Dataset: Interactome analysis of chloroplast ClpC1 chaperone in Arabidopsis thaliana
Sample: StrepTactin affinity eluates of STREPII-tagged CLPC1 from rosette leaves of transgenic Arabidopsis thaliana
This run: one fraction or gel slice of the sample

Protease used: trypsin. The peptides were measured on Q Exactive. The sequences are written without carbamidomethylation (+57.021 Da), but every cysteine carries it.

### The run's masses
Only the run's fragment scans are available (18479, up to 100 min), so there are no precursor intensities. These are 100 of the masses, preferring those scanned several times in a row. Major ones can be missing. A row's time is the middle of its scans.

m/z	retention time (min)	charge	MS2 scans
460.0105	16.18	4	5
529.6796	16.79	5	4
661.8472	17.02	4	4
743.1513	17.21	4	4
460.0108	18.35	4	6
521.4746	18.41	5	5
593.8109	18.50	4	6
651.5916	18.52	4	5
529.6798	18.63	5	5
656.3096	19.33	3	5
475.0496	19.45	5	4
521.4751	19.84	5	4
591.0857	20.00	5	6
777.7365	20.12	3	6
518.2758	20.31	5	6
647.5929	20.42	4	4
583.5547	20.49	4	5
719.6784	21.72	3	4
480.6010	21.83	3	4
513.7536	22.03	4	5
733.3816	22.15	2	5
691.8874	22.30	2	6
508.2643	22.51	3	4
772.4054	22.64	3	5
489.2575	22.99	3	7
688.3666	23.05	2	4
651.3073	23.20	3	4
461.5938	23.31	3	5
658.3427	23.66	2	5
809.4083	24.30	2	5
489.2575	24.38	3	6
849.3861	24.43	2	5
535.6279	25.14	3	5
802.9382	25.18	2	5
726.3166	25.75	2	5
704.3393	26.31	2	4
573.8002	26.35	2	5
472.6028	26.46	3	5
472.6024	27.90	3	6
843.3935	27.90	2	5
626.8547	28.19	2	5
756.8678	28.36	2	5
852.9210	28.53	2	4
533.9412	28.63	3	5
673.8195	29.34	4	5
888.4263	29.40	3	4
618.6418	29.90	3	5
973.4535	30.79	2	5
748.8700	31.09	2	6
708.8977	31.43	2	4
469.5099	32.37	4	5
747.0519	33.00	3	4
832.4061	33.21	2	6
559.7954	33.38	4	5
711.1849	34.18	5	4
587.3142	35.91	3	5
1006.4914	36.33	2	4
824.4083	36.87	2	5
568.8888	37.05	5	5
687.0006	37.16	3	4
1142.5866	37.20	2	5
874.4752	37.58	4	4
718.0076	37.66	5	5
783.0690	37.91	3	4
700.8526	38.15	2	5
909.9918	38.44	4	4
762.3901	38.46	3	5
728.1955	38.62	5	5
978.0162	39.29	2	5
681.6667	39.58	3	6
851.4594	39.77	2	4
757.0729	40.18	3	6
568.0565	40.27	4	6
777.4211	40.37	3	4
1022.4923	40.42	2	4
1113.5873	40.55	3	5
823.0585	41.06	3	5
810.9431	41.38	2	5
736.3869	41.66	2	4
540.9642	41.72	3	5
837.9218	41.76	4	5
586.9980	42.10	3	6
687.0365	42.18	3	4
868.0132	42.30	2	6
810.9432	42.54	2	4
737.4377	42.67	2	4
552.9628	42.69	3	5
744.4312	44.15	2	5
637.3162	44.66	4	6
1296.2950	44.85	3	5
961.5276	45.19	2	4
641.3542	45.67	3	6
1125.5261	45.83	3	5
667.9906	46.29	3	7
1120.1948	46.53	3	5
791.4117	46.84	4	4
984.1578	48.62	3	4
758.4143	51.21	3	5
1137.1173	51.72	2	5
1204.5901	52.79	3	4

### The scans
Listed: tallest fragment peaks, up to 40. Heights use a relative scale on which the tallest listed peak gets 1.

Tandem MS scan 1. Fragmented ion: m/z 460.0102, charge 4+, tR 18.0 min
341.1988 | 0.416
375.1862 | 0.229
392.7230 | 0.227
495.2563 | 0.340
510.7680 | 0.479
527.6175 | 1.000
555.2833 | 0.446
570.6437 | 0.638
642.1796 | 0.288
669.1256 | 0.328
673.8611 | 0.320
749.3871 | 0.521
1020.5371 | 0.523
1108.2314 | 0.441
Top candidate: KKPHVNIGTIGHVDHGK
Match probability: 0.90
Runners-up: none close
Fragment matches:
* 341.1988 = y3+
* 375.1862 = y7++
* 495.2563 = y14+++
* 510.7680 = y10++
* 527.6175 = y15+++
* 555.2833 = y5+
* 673.8611 = y13++
* 1020.5371 = y10+

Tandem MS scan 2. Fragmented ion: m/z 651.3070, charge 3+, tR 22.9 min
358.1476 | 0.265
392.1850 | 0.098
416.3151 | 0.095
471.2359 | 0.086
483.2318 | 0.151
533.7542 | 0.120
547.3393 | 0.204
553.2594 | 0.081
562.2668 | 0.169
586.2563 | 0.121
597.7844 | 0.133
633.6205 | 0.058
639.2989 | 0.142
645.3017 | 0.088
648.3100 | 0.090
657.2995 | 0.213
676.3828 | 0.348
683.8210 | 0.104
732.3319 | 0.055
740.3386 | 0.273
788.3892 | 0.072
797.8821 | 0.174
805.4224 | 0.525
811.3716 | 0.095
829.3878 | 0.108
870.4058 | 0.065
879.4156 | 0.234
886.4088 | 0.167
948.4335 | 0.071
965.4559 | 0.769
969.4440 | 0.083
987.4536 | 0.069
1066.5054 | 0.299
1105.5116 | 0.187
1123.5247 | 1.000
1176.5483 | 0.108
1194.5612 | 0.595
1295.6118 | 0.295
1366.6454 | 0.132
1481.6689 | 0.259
Top candidate: GHYLN[Deamidated]ATAGTCEEMIKR
Match probability: 0.50
Runners-up: GHYLN[Deamidated]ATAGTCEEMLKR [0.50]
Leucine and isoleucine cannot be told apart here.
Fragment matches under the best match:
* 358.1476 = b3+
* 392.1850 = int YLN[Deamidated]
* 471.2359 = b4+
* 483.2318 = y7++
* 533.7542 = y8++
* 547.3393 = y4+
* 553.2594 = y9-H2O++
* 562.2668 = y9++
* 586.2563 = b5+
* 597.7844 = y10++
* 645.3017 = p-H2O+++
* 648.3100 = y11++
* 657.2995 = b6+
* 676.3828 = y5+
* 683.8210 = y12++
* 732.3319 = y13-H2O++
* 740.3386 = b7-H2O+
* 797.8821 = y14++
* 805.4224 = y6+
* 811.3716 = b8-H2O+
* 829.3878 = b8+
* 870.4058 = y15-H2O++
* 879.4156 = y15++
* 886.4088 = b9+
* 948.4335 = y7-NH3+
* 965.4559 = y7+
* 969.4440 = b10-H2O+
* 987.4536 = b10+
* 1066.5054 = y8+
* 1105.5116 = y9-H2O+
* 1123.5247 = y9+
* 1176.5483 = y10-H2O+
* 1194.5612 = y10+
* 1295.6118 = y11+
* 1366.6454 = y12+
* 1481.6689 = y13+

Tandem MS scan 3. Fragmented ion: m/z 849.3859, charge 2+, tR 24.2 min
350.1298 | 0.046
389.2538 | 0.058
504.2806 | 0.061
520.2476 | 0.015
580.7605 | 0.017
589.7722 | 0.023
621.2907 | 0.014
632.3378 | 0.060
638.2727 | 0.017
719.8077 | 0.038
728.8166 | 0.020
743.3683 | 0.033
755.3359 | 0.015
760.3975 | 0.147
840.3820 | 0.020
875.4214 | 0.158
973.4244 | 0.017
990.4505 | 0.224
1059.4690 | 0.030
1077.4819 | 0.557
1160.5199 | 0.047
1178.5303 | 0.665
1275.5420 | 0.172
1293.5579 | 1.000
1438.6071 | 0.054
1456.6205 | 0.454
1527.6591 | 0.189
Top candidate: GLAYDTSDDQQDITR
Match probability: 0.99
Runners-up: none close
Fragment matches:
* 389.2538 = y3+
* 504.2806 = y4+
* 580.7605 = y10-H2O++
* 589.7722 = y10++
* 621.2907 = b6+
* 632.3378 = y5+
* 638.2727 = y11-H2O++
* 719.8077 = y12-H2O++
* 728.8166 = y12++
* 743.3683 = y6-NH3+
* 755.3359 = y13-H2O++
* 760.3975 = y6+
* 840.3820 = p-H2O++
* 875.4214 = y7+
* 973.4244 = y8-NH3+
* 990.4505 = y8+
* 1059.4690 = y9-H2O+
* 1077.4819 = y9+
* 1160.5199 = y10-H2O+
* 1178.5303 = y10+
* 1275.5420 = y11-H2O+
* 1293.5579 = y11+
* 1438.6071 = y12-H2O+
* 1456.6205 = y12+
* 1527.6591 = y13+

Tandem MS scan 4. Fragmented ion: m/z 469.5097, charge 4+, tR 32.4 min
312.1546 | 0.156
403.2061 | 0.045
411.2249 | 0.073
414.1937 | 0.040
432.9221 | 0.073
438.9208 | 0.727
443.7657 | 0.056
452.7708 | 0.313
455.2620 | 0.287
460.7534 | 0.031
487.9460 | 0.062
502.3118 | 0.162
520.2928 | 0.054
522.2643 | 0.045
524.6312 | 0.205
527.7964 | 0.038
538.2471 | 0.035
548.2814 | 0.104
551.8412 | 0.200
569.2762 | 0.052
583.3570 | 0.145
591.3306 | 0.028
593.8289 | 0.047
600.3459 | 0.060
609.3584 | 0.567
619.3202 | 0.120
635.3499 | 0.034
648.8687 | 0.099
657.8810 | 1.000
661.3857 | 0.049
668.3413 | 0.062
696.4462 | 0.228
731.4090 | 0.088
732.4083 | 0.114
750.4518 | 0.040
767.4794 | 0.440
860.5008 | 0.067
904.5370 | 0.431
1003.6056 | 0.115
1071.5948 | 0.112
Top candidate: DGIQFPDVVHALKPNPK
Match probability: 0.99
Runners-up: none close
Fragment matches:
* 312.1546 = int PDV
* 411.2249 = int PDVV
* 438.9208 = y12+++
* 452.7708 = y8++
* 455.2620 = y4+
* 487.9460 = y13+++
* 502.3118 = y9++
* 548.2814 = int PDVVH
* 551.8412 = y10++
* 583.3570 = y5+
* 600.3459 = y11-H2O++
* 609.3584 = y11++
* 619.3202 = int PDVVHA
* 657.8810 = y12++
* 696.4462 = y6+
* 731.4090 = y13++
* 750.4518 = y7-NH3+
* 767.4794 = y7+
* 904.5370 = y8+
* 1003.6056 = y9+

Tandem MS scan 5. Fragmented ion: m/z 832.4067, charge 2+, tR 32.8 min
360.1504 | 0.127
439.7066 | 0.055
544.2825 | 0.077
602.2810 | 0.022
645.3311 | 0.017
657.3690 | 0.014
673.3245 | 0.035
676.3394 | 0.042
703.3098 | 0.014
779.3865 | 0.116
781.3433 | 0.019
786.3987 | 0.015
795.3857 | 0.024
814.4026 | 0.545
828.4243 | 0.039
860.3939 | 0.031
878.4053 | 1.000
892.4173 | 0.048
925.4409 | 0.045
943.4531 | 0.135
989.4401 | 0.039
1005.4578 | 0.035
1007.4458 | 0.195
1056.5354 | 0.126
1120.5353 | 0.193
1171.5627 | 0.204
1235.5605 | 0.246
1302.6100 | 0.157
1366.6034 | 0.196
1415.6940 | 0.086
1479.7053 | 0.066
Top candidate: AILMDLEPGTM[Oxidation]DSVR
Match probability: 0.99
Runners-up: none close
Fragment matches:
* 439.7066 = y8++
* 544.2825 = b5+
* 657.3690 = b6+
* 781.3433 = y7+
* 786.3987 = b7+
* 814.4026 = y8-CH4SO+
* 860.3939 = y8-H2O+
* 878.4053 = y8+
* 943.4531 = y9-CH4SO+
* 989.4401 = y9-H2O+
* 1007.4458 = y9+
* 1056.5354 = y10-CH4SO+
* 1120.5353 = y10+
* 1171.5627 = y11-CH4SO+
* 1235.5605 = y11+
* 1302.6100 = y12-CH4SO+
* 1366.6034 = y12+
* 1415.6940 = y13-CH4SO+

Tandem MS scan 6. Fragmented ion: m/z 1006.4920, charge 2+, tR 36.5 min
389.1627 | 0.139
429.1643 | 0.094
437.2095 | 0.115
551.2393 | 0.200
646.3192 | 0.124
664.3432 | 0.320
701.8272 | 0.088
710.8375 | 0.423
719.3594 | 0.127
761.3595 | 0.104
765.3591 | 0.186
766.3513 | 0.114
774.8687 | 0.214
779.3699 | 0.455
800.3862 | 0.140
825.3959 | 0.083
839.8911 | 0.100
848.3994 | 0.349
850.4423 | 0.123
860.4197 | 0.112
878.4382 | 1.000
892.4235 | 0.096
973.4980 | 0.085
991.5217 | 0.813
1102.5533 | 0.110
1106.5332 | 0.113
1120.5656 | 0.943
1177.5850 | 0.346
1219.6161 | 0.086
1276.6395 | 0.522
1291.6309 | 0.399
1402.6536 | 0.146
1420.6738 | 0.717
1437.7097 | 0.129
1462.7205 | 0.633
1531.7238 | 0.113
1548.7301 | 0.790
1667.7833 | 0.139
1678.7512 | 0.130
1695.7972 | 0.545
Top candidate: LGEHNIDVLEGNEQFINA
Match probability: 0.99
Runners-up: none close
Fragment matches:
* 646.3192 = b12++
* 664.3432 = b6+
* 710.8375 = b13++
* 761.3595 = b7-H2O+
* 766.3513 = b14-NH3++
* 774.8687 = b14++
* 779.3699 = b7+
* 839.8911 = b15-NH3++
* 848.3994 = b15++
* 850.4423 = a8+
* 860.4197 = b8-H2O+
* 878.4382 = b8+
* 892.4235 = y8+
* 991.5217 = b9+
* 1102.5533 = b10-H2O+
* 1120.5656 = b10+
* 1177.5850 = b11+
* 1291.6309 = b12+
* 1402.6536 = b13-H2O+
* 1420.6738 = b13+
* 1548.7301 = b14+
* 1695.7972 = b15+

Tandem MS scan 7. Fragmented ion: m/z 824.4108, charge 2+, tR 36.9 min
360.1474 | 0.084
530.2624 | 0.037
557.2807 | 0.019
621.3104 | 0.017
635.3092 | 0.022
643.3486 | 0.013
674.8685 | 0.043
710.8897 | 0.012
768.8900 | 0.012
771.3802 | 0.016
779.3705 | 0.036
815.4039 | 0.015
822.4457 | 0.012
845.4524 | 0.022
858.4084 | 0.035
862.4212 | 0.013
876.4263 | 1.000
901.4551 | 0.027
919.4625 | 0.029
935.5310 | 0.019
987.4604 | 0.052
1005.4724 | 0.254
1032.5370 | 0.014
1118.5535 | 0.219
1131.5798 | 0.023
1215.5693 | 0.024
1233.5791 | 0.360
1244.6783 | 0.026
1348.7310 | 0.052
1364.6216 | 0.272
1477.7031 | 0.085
Top candidate: AVLMDLEPGTMDSLR
Match probability: 0.50
Runners-up: AVLMDLEPGTMDSIR [0.50]
Leucine and isoleucine cannot be told apart here.
Fragment matches under the best match:
* 530.2624 = b5+
* 643.3486 = b6+
* 779.3705 = y7+
* 815.4039 = p-H2O++
* 858.4084 = y8-H2O+
* 876.4263 = y8+
* 987.4604 = y9-H2O+
* 1005.4724 = y9+
* 1118.5535 = y10+
* 1215.5693 = y11-H2O+
* 1233.5791 = y11+
* 1364.6216 = y12+
* 1477.7031 = y13+

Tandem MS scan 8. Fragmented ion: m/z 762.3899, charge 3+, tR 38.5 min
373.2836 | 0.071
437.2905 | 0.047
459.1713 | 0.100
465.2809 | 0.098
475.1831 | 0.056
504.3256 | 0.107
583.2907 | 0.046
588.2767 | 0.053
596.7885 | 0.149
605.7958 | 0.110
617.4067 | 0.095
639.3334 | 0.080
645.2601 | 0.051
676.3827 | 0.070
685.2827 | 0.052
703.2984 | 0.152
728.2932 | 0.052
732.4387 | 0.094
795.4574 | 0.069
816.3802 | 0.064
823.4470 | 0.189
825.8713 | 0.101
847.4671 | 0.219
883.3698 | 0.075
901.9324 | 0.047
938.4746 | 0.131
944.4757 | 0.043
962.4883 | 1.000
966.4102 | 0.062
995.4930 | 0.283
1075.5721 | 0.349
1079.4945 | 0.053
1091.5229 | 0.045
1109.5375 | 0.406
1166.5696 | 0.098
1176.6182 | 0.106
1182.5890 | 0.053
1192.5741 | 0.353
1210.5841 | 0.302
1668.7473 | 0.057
Top candidate: VEESSMPVLHTLDIRDCRK
Match probability: 0.60
Runners-up: anything else [0.40]
Fragment matches:
* 465.2809 = int LHTL
* 596.7885 = b11-H2O++
* 605.7958 = b11++
* 645.2601 = b6-H2O+
* 847.4671 = y6+
* 944.4757 = y7-H2O+
* 962.4883 = y7+
* 1075.5721 = y8+
* 1091.5229 = b10-H2O+
* 1109.5375 = b10+
* 1176.6182 = y9+
* 1182.5890 = a11+
* 1192.5741 = b11-H2O+
* 1210.5841 = b11+

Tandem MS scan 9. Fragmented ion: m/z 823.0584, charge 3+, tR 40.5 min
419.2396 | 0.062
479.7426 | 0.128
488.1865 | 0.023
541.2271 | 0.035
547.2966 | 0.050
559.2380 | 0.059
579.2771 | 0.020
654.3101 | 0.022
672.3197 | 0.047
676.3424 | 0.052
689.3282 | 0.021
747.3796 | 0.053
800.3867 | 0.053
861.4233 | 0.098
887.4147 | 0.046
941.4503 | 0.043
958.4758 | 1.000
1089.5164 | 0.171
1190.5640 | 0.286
Top candidate: SAAEEALQSFSGVTMPNAEQPFR
Match probability: 0.99
Runners-up: none close
Fragment matches:
* 419.2396 = y3+
* 479.7426 = y8++
* 541.2271 = b6-H2O+
* 547.2966 = y4+
* 559.2380 = b6+
* 654.3101 = b7-H2O+
* 672.3197 = b7+
* 676.3424 = y5+
* 747.3796 = y6+
* 800.3867 = b8+
* 861.4233 = y7+
* 887.4147 = b9+
* 941.4503 = y8-NH3+
* 958.4758 = y8+
* 1089.5164 = y9+
* 1190.5640 = y10+

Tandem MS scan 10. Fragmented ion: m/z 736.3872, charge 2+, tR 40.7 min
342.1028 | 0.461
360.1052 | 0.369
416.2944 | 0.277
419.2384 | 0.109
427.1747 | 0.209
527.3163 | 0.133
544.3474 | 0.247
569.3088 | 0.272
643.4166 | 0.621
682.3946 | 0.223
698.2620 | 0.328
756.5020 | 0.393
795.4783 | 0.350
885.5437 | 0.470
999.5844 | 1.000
Top candidate: EDDLNEIVQLVGK
Match probability: 0.99
Runners-up: none close
Fragment matches:
* 360.1052 = b3+
* 527.3163 = y5-NH3+
* 544.3474 = y5+
* 643.4166 = y6+
* 698.2620 = b6-H2O+
* 756.5020 = y7+
* 885.5437 = y8+
* 999.5844 = y9+

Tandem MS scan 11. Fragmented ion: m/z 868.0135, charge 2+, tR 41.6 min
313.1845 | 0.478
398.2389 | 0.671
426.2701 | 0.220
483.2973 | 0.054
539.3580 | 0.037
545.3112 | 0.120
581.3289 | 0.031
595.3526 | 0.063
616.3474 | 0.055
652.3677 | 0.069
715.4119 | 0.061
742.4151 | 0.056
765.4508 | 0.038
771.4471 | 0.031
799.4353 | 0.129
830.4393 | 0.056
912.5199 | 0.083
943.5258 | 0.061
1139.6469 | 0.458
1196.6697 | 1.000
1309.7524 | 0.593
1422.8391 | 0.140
Top candidate: IAQIIGPVLDVAFPPGK
Match probability: 0.99
Runners-up: none close
Fragment matches:
* 313.1845 = b3+
* 398.2389 = y4+
* 426.2701 = b4+
* 539.3580 = b5+
* 545.3112 = y5+
* 616.3474 = y6+
* 715.4119 = y7+
* 830.4393 = y8+
* 943.5258 = y9+
* 1139.6469 = y11+
* 1196.6697 = y12+
* 1309.7524 = y13+
* 1422.8391 = y14+

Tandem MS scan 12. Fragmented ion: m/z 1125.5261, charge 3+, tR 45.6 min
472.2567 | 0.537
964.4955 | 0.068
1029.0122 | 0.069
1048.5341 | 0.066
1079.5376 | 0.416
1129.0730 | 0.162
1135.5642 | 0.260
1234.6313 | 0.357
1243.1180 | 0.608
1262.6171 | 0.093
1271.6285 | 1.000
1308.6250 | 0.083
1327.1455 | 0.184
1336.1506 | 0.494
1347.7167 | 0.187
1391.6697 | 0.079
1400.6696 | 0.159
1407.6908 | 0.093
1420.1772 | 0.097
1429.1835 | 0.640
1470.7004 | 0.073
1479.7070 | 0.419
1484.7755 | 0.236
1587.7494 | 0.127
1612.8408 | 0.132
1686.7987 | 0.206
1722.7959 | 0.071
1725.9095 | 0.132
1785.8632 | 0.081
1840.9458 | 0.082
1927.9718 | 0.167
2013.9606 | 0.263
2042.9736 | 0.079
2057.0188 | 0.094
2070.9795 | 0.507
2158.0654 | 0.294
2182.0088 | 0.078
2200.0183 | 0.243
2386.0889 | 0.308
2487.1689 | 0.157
Top candidate: AESETGEEGPMVTESDIQHIVSSW[Dioxidation]TGIPVEK
Match probability: 0.80
Runners-up: anything else [0.20]
Fragment matches:
* 964.4955 = y17++
* 1029.0122 = y18++
* 1048.5341 = y9+
* 1079.5376 = y19++
* 1129.0730 = y20++
* 1135.5642 = y10+
* 1234.6313 = y11+
* 1243.1180 = y22++
* 1262.6171 = y23-H2O++
* 1271.6285 = y23++
* 1327.1455 = y24-H2O++
* 1336.1506 = y24++
* 1347.7167 = y12+
* 1391.6697 = y25-H2O++
* 1400.6696 = y25++
* 1420.1772 = y26-H2O++
* 1429.1835 = y26++
* 1470.7004 = y27-H2O++
* 1479.7070 = y27++
* 1484.7755 = y13+
* 1587.7494 = y29++
* 1612.8408 = y14+
* 1725.9095 = y15+
* 1840.9458 = y16+
* 1927.9718 = y17+
* 2057.0188 = y18+
* 2158.0654 = y19+

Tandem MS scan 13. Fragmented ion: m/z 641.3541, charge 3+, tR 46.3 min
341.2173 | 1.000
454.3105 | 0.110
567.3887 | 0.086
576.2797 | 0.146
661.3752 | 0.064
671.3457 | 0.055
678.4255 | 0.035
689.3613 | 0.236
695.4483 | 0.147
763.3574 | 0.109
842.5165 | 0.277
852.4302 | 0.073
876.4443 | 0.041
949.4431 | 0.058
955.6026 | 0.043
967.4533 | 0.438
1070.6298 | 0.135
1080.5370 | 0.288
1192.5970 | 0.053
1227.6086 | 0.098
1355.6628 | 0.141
Top candidate: GFKDQIYDIFQLLPPK
Match probability: 0.99
Runners-up: none close
Fragment matches:
* 341.2173 = y3+
* 454.3105 = y4+
* 567.3887 = y5+
* 576.2797 = b5+
* 671.3457 = b6-H2O+
* 678.4255 = y6-NH3+
* 689.3613 = b6+
* 695.4483 = y6+
* 842.5165 = y7+
* 852.4302 = b7+
* 949.4431 = b8-H2O+
* 955.6026 = y8+
* 967.4533 = b8+
* 1070.6298 = y9+
* 1080.5370 = b9+
* 1227.6086 = b10+
* 1355.6628 = b11+

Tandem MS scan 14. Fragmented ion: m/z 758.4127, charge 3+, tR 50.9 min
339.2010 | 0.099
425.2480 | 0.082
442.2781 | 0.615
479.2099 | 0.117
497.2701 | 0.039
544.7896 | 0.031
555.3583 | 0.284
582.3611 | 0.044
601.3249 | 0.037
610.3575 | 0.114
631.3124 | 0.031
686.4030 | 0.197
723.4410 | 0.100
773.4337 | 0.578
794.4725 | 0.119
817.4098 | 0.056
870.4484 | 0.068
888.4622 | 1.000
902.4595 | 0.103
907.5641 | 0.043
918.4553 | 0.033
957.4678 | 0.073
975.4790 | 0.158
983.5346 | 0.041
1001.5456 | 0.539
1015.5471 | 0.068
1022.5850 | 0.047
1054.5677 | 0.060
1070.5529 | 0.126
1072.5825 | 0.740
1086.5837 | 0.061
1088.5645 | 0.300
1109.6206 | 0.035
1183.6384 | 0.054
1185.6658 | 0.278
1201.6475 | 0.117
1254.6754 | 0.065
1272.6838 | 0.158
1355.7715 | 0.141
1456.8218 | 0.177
Top candidate: SVYEPLQTGLIAIDSMIPIGR
Match probability: 0.99
Runners-up: none close
Fragment matches:
* 339.2010 = int PLQ
* 425.2480 = y4-NH3+
* 442.2781 = y4+
* 479.2099 = b4+
* 497.2701 = int PLQTG
* 555.3583 = y5+
* 610.3575 = int PLQTGL
* 686.4030 = y6+
* 773.4337 = y7+
* 817.4098 = b7+
* 870.4484 = y8-H2O+
* 888.4622 = y8+
* 918.4553 = b8+
* 957.4678 = b9-H2O+
* 975.4790 = b9+
* 983.5346 = y9-H2O+
* 1001.5456 = y9+
* 1054.5677 = y10-H2O+
* 1070.5529 = b10-H2O+
* 1072.5825 = y10+
* 1088.5645 = b10+
* 1183.6384 = b11-H2O+
* 1185.6658 = y11+
* 1201.6475 = b11+
* 1254.6754 = b12-H2O+
* 1272.6838 = b12+
* 1355.7715 = y13+
* 1456.8218 = y14+

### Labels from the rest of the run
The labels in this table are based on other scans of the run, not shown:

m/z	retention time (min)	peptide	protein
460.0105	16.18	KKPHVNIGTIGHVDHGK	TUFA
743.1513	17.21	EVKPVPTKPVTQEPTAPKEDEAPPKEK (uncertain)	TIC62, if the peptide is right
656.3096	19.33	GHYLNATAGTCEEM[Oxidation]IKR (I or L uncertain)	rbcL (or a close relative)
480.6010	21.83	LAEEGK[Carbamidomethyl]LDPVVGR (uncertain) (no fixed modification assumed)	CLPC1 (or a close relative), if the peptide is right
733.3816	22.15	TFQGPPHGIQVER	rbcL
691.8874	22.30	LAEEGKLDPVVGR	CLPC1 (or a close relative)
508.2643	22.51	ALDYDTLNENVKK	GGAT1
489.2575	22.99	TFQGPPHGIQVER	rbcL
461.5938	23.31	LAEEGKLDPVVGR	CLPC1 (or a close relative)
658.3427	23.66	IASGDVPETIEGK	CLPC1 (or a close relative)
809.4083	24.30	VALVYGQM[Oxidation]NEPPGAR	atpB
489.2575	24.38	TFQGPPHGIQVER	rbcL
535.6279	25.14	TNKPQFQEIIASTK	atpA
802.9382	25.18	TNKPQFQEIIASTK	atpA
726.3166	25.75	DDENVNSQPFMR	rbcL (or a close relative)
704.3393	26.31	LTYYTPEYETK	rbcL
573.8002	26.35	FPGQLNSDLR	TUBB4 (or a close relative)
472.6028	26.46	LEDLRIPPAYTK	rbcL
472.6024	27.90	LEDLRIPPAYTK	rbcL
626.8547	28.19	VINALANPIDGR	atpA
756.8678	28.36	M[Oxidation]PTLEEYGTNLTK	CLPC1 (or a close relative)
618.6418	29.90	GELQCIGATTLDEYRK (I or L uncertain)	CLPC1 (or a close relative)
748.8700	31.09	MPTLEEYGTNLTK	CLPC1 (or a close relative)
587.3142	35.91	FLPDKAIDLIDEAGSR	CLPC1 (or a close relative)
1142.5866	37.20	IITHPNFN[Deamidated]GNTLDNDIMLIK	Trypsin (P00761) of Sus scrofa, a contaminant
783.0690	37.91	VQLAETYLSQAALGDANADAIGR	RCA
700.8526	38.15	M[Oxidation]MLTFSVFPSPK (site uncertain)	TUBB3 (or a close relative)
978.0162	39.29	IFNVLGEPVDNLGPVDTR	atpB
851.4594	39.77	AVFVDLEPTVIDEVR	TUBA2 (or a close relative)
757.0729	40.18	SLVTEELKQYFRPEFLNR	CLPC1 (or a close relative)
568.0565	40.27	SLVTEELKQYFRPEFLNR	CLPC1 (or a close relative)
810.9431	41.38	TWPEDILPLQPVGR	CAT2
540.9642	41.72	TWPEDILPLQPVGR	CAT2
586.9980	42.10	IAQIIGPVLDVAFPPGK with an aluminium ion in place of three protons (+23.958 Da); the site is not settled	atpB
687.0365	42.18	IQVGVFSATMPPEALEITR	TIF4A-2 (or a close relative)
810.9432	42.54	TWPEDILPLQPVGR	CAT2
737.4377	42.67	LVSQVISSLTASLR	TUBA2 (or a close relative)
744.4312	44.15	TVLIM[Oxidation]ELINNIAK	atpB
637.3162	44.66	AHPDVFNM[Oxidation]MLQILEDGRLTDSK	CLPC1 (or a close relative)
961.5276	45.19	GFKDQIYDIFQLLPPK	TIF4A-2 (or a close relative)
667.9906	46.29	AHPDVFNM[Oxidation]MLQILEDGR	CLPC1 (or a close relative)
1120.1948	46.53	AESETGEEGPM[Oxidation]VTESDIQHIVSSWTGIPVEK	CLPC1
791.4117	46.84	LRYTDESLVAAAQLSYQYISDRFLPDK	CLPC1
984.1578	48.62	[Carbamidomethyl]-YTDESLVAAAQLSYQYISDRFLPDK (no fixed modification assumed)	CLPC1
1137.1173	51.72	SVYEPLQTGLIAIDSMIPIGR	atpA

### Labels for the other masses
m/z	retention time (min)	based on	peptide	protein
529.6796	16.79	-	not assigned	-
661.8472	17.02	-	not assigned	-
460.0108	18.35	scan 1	KKPHVNIGTIGHVDHGK	TUFA
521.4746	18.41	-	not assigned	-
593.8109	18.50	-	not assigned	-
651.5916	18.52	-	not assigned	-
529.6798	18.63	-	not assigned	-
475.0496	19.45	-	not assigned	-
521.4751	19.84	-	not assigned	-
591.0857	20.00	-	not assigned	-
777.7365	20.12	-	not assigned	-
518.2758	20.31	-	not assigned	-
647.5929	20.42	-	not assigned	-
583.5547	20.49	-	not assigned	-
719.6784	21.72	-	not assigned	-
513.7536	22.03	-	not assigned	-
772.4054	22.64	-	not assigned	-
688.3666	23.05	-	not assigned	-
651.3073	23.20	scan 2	GHYLN[Deamidated]ATAGTCEEMIKR (I or L uncertain)	rbcL (or a close relative)
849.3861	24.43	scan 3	GLAYDTSDDQQDITR	RCA
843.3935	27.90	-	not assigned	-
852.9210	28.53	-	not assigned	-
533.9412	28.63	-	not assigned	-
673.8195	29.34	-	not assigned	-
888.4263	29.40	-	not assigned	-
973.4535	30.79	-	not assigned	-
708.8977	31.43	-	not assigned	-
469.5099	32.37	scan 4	DGIQFPDVVHALKPNPK	CAT3
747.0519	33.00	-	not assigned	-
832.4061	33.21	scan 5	AILMDLEPGTM[Oxidation]DSVR	TUBB6
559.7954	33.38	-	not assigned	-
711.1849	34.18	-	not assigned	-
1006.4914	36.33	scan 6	LGEHNIDVLEGNEQFINA	Trypsin (P00761) of Sus scrofa, a contaminant
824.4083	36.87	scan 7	AVLMDLEPGTMDSLR (I or L uncertain)	TUBB4 (or a close relative)
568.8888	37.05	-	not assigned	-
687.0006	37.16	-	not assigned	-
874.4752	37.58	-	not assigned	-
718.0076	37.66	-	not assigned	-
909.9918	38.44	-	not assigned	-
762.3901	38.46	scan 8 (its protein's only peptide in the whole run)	VEESSMPVLHTLDIRDCRK (uncertain)	RDL6, if the peptide is right (rests on one peptide)
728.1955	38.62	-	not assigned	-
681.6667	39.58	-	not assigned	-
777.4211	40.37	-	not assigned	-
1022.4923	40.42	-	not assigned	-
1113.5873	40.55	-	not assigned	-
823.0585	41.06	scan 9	SAAEEALQSFSGVTMPNAEQPFR	RBP47A
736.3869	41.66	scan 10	EDDLNEIVQLVGK	VHA-A
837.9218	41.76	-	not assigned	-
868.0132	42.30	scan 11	IAQIIGPVLDVAFPPGK	atpB
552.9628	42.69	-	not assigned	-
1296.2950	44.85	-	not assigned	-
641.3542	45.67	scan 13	GFKDQIYDIFQLLPPK	TIF4A-2 (or a close relative)
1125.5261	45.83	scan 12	AESETGEEGPMVTESDIQHIVSSW[Dioxidation]TGIPVEK (uncertain)	CLPC1, if the peptide is right
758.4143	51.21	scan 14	SVYEPLQTGLIAIDSMIPIGR	atpA
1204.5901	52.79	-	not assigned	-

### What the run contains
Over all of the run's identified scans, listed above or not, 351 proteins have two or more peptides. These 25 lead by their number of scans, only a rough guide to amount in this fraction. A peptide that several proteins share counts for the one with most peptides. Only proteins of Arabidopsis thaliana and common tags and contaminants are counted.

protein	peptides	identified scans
Chaperone protein ClpC1, chloroplastic (CLPC1, Q9FI56)	99	1193
Ribulose bisphosphate carboxylase large chain (rbcL, O03042)	52	310
Trypsin (P00761, Sus scrofa), a common contaminant	29	242
ATP synthase subunit alpha, chloroplastic (atpA, P56757)	27	153
ATP synthase subunit beta, chloroplastic (atpB, P19366)	29	138
Ribulose bisphosphate carboxylase/oxygenase activase, chloroplastic (RCA, P10896)	24	133
Glutamate--glyoxylate aminotransferase 1 (GGAT1, Q9LR30)	32	115
Tubulin beta-4 chain (TUBB4, P24636)	25	102
Elongation factor 1-alpha 1 (A1, P0DH99)	24	93
Catalase-3 (CAT3, Q42547)	18	89
Polyadenylate-binding protein RBP47A (RBP47A, F4I3B3)	13	69
Tubulin alpha-2 chain (TUBA2, B9DGT7)	20	68
Eukaryotic initiation factor 4A-2 (TIF4A-2, P41377)	15	68
Serine hydroxymethyltransferase 1, mitochondrial (SHM1, Q9SZJ5)	19	62
Elongation factor Tu, chloroplastic (TUFA, P17745)	16	53
Adenosylhomocysteinase 1 (SAHH1, O23255)	17	46
Serine hydroxymethyltransferase 4 (SHM4, O23254)	20	45
V-type proton ATPase subunit B3 (VHA-B3, Q8W4E2) (or a close relative)	17	44
26S proteasome regulatory subunit 6A homolog A (RPT5A, Q9SEI2)	13	38
Catalase-2 (CAT2, P25819)	10	38
Beta-amylase 3, chloroplastic (BAM3, O23553)	17	35
Allene oxide synthase, chloroplastic (CYP74A, Q96242)	17	35
Biotin carboxylase, chloroplastic (CAC2, O04983)	19	34
Chaperonin 60 subunit beta 1, chloroplastic (CPN60B1, P21240)	20	33
ATP synthase subunit alpha, mitochondrial (ATPA, P92549)	13	33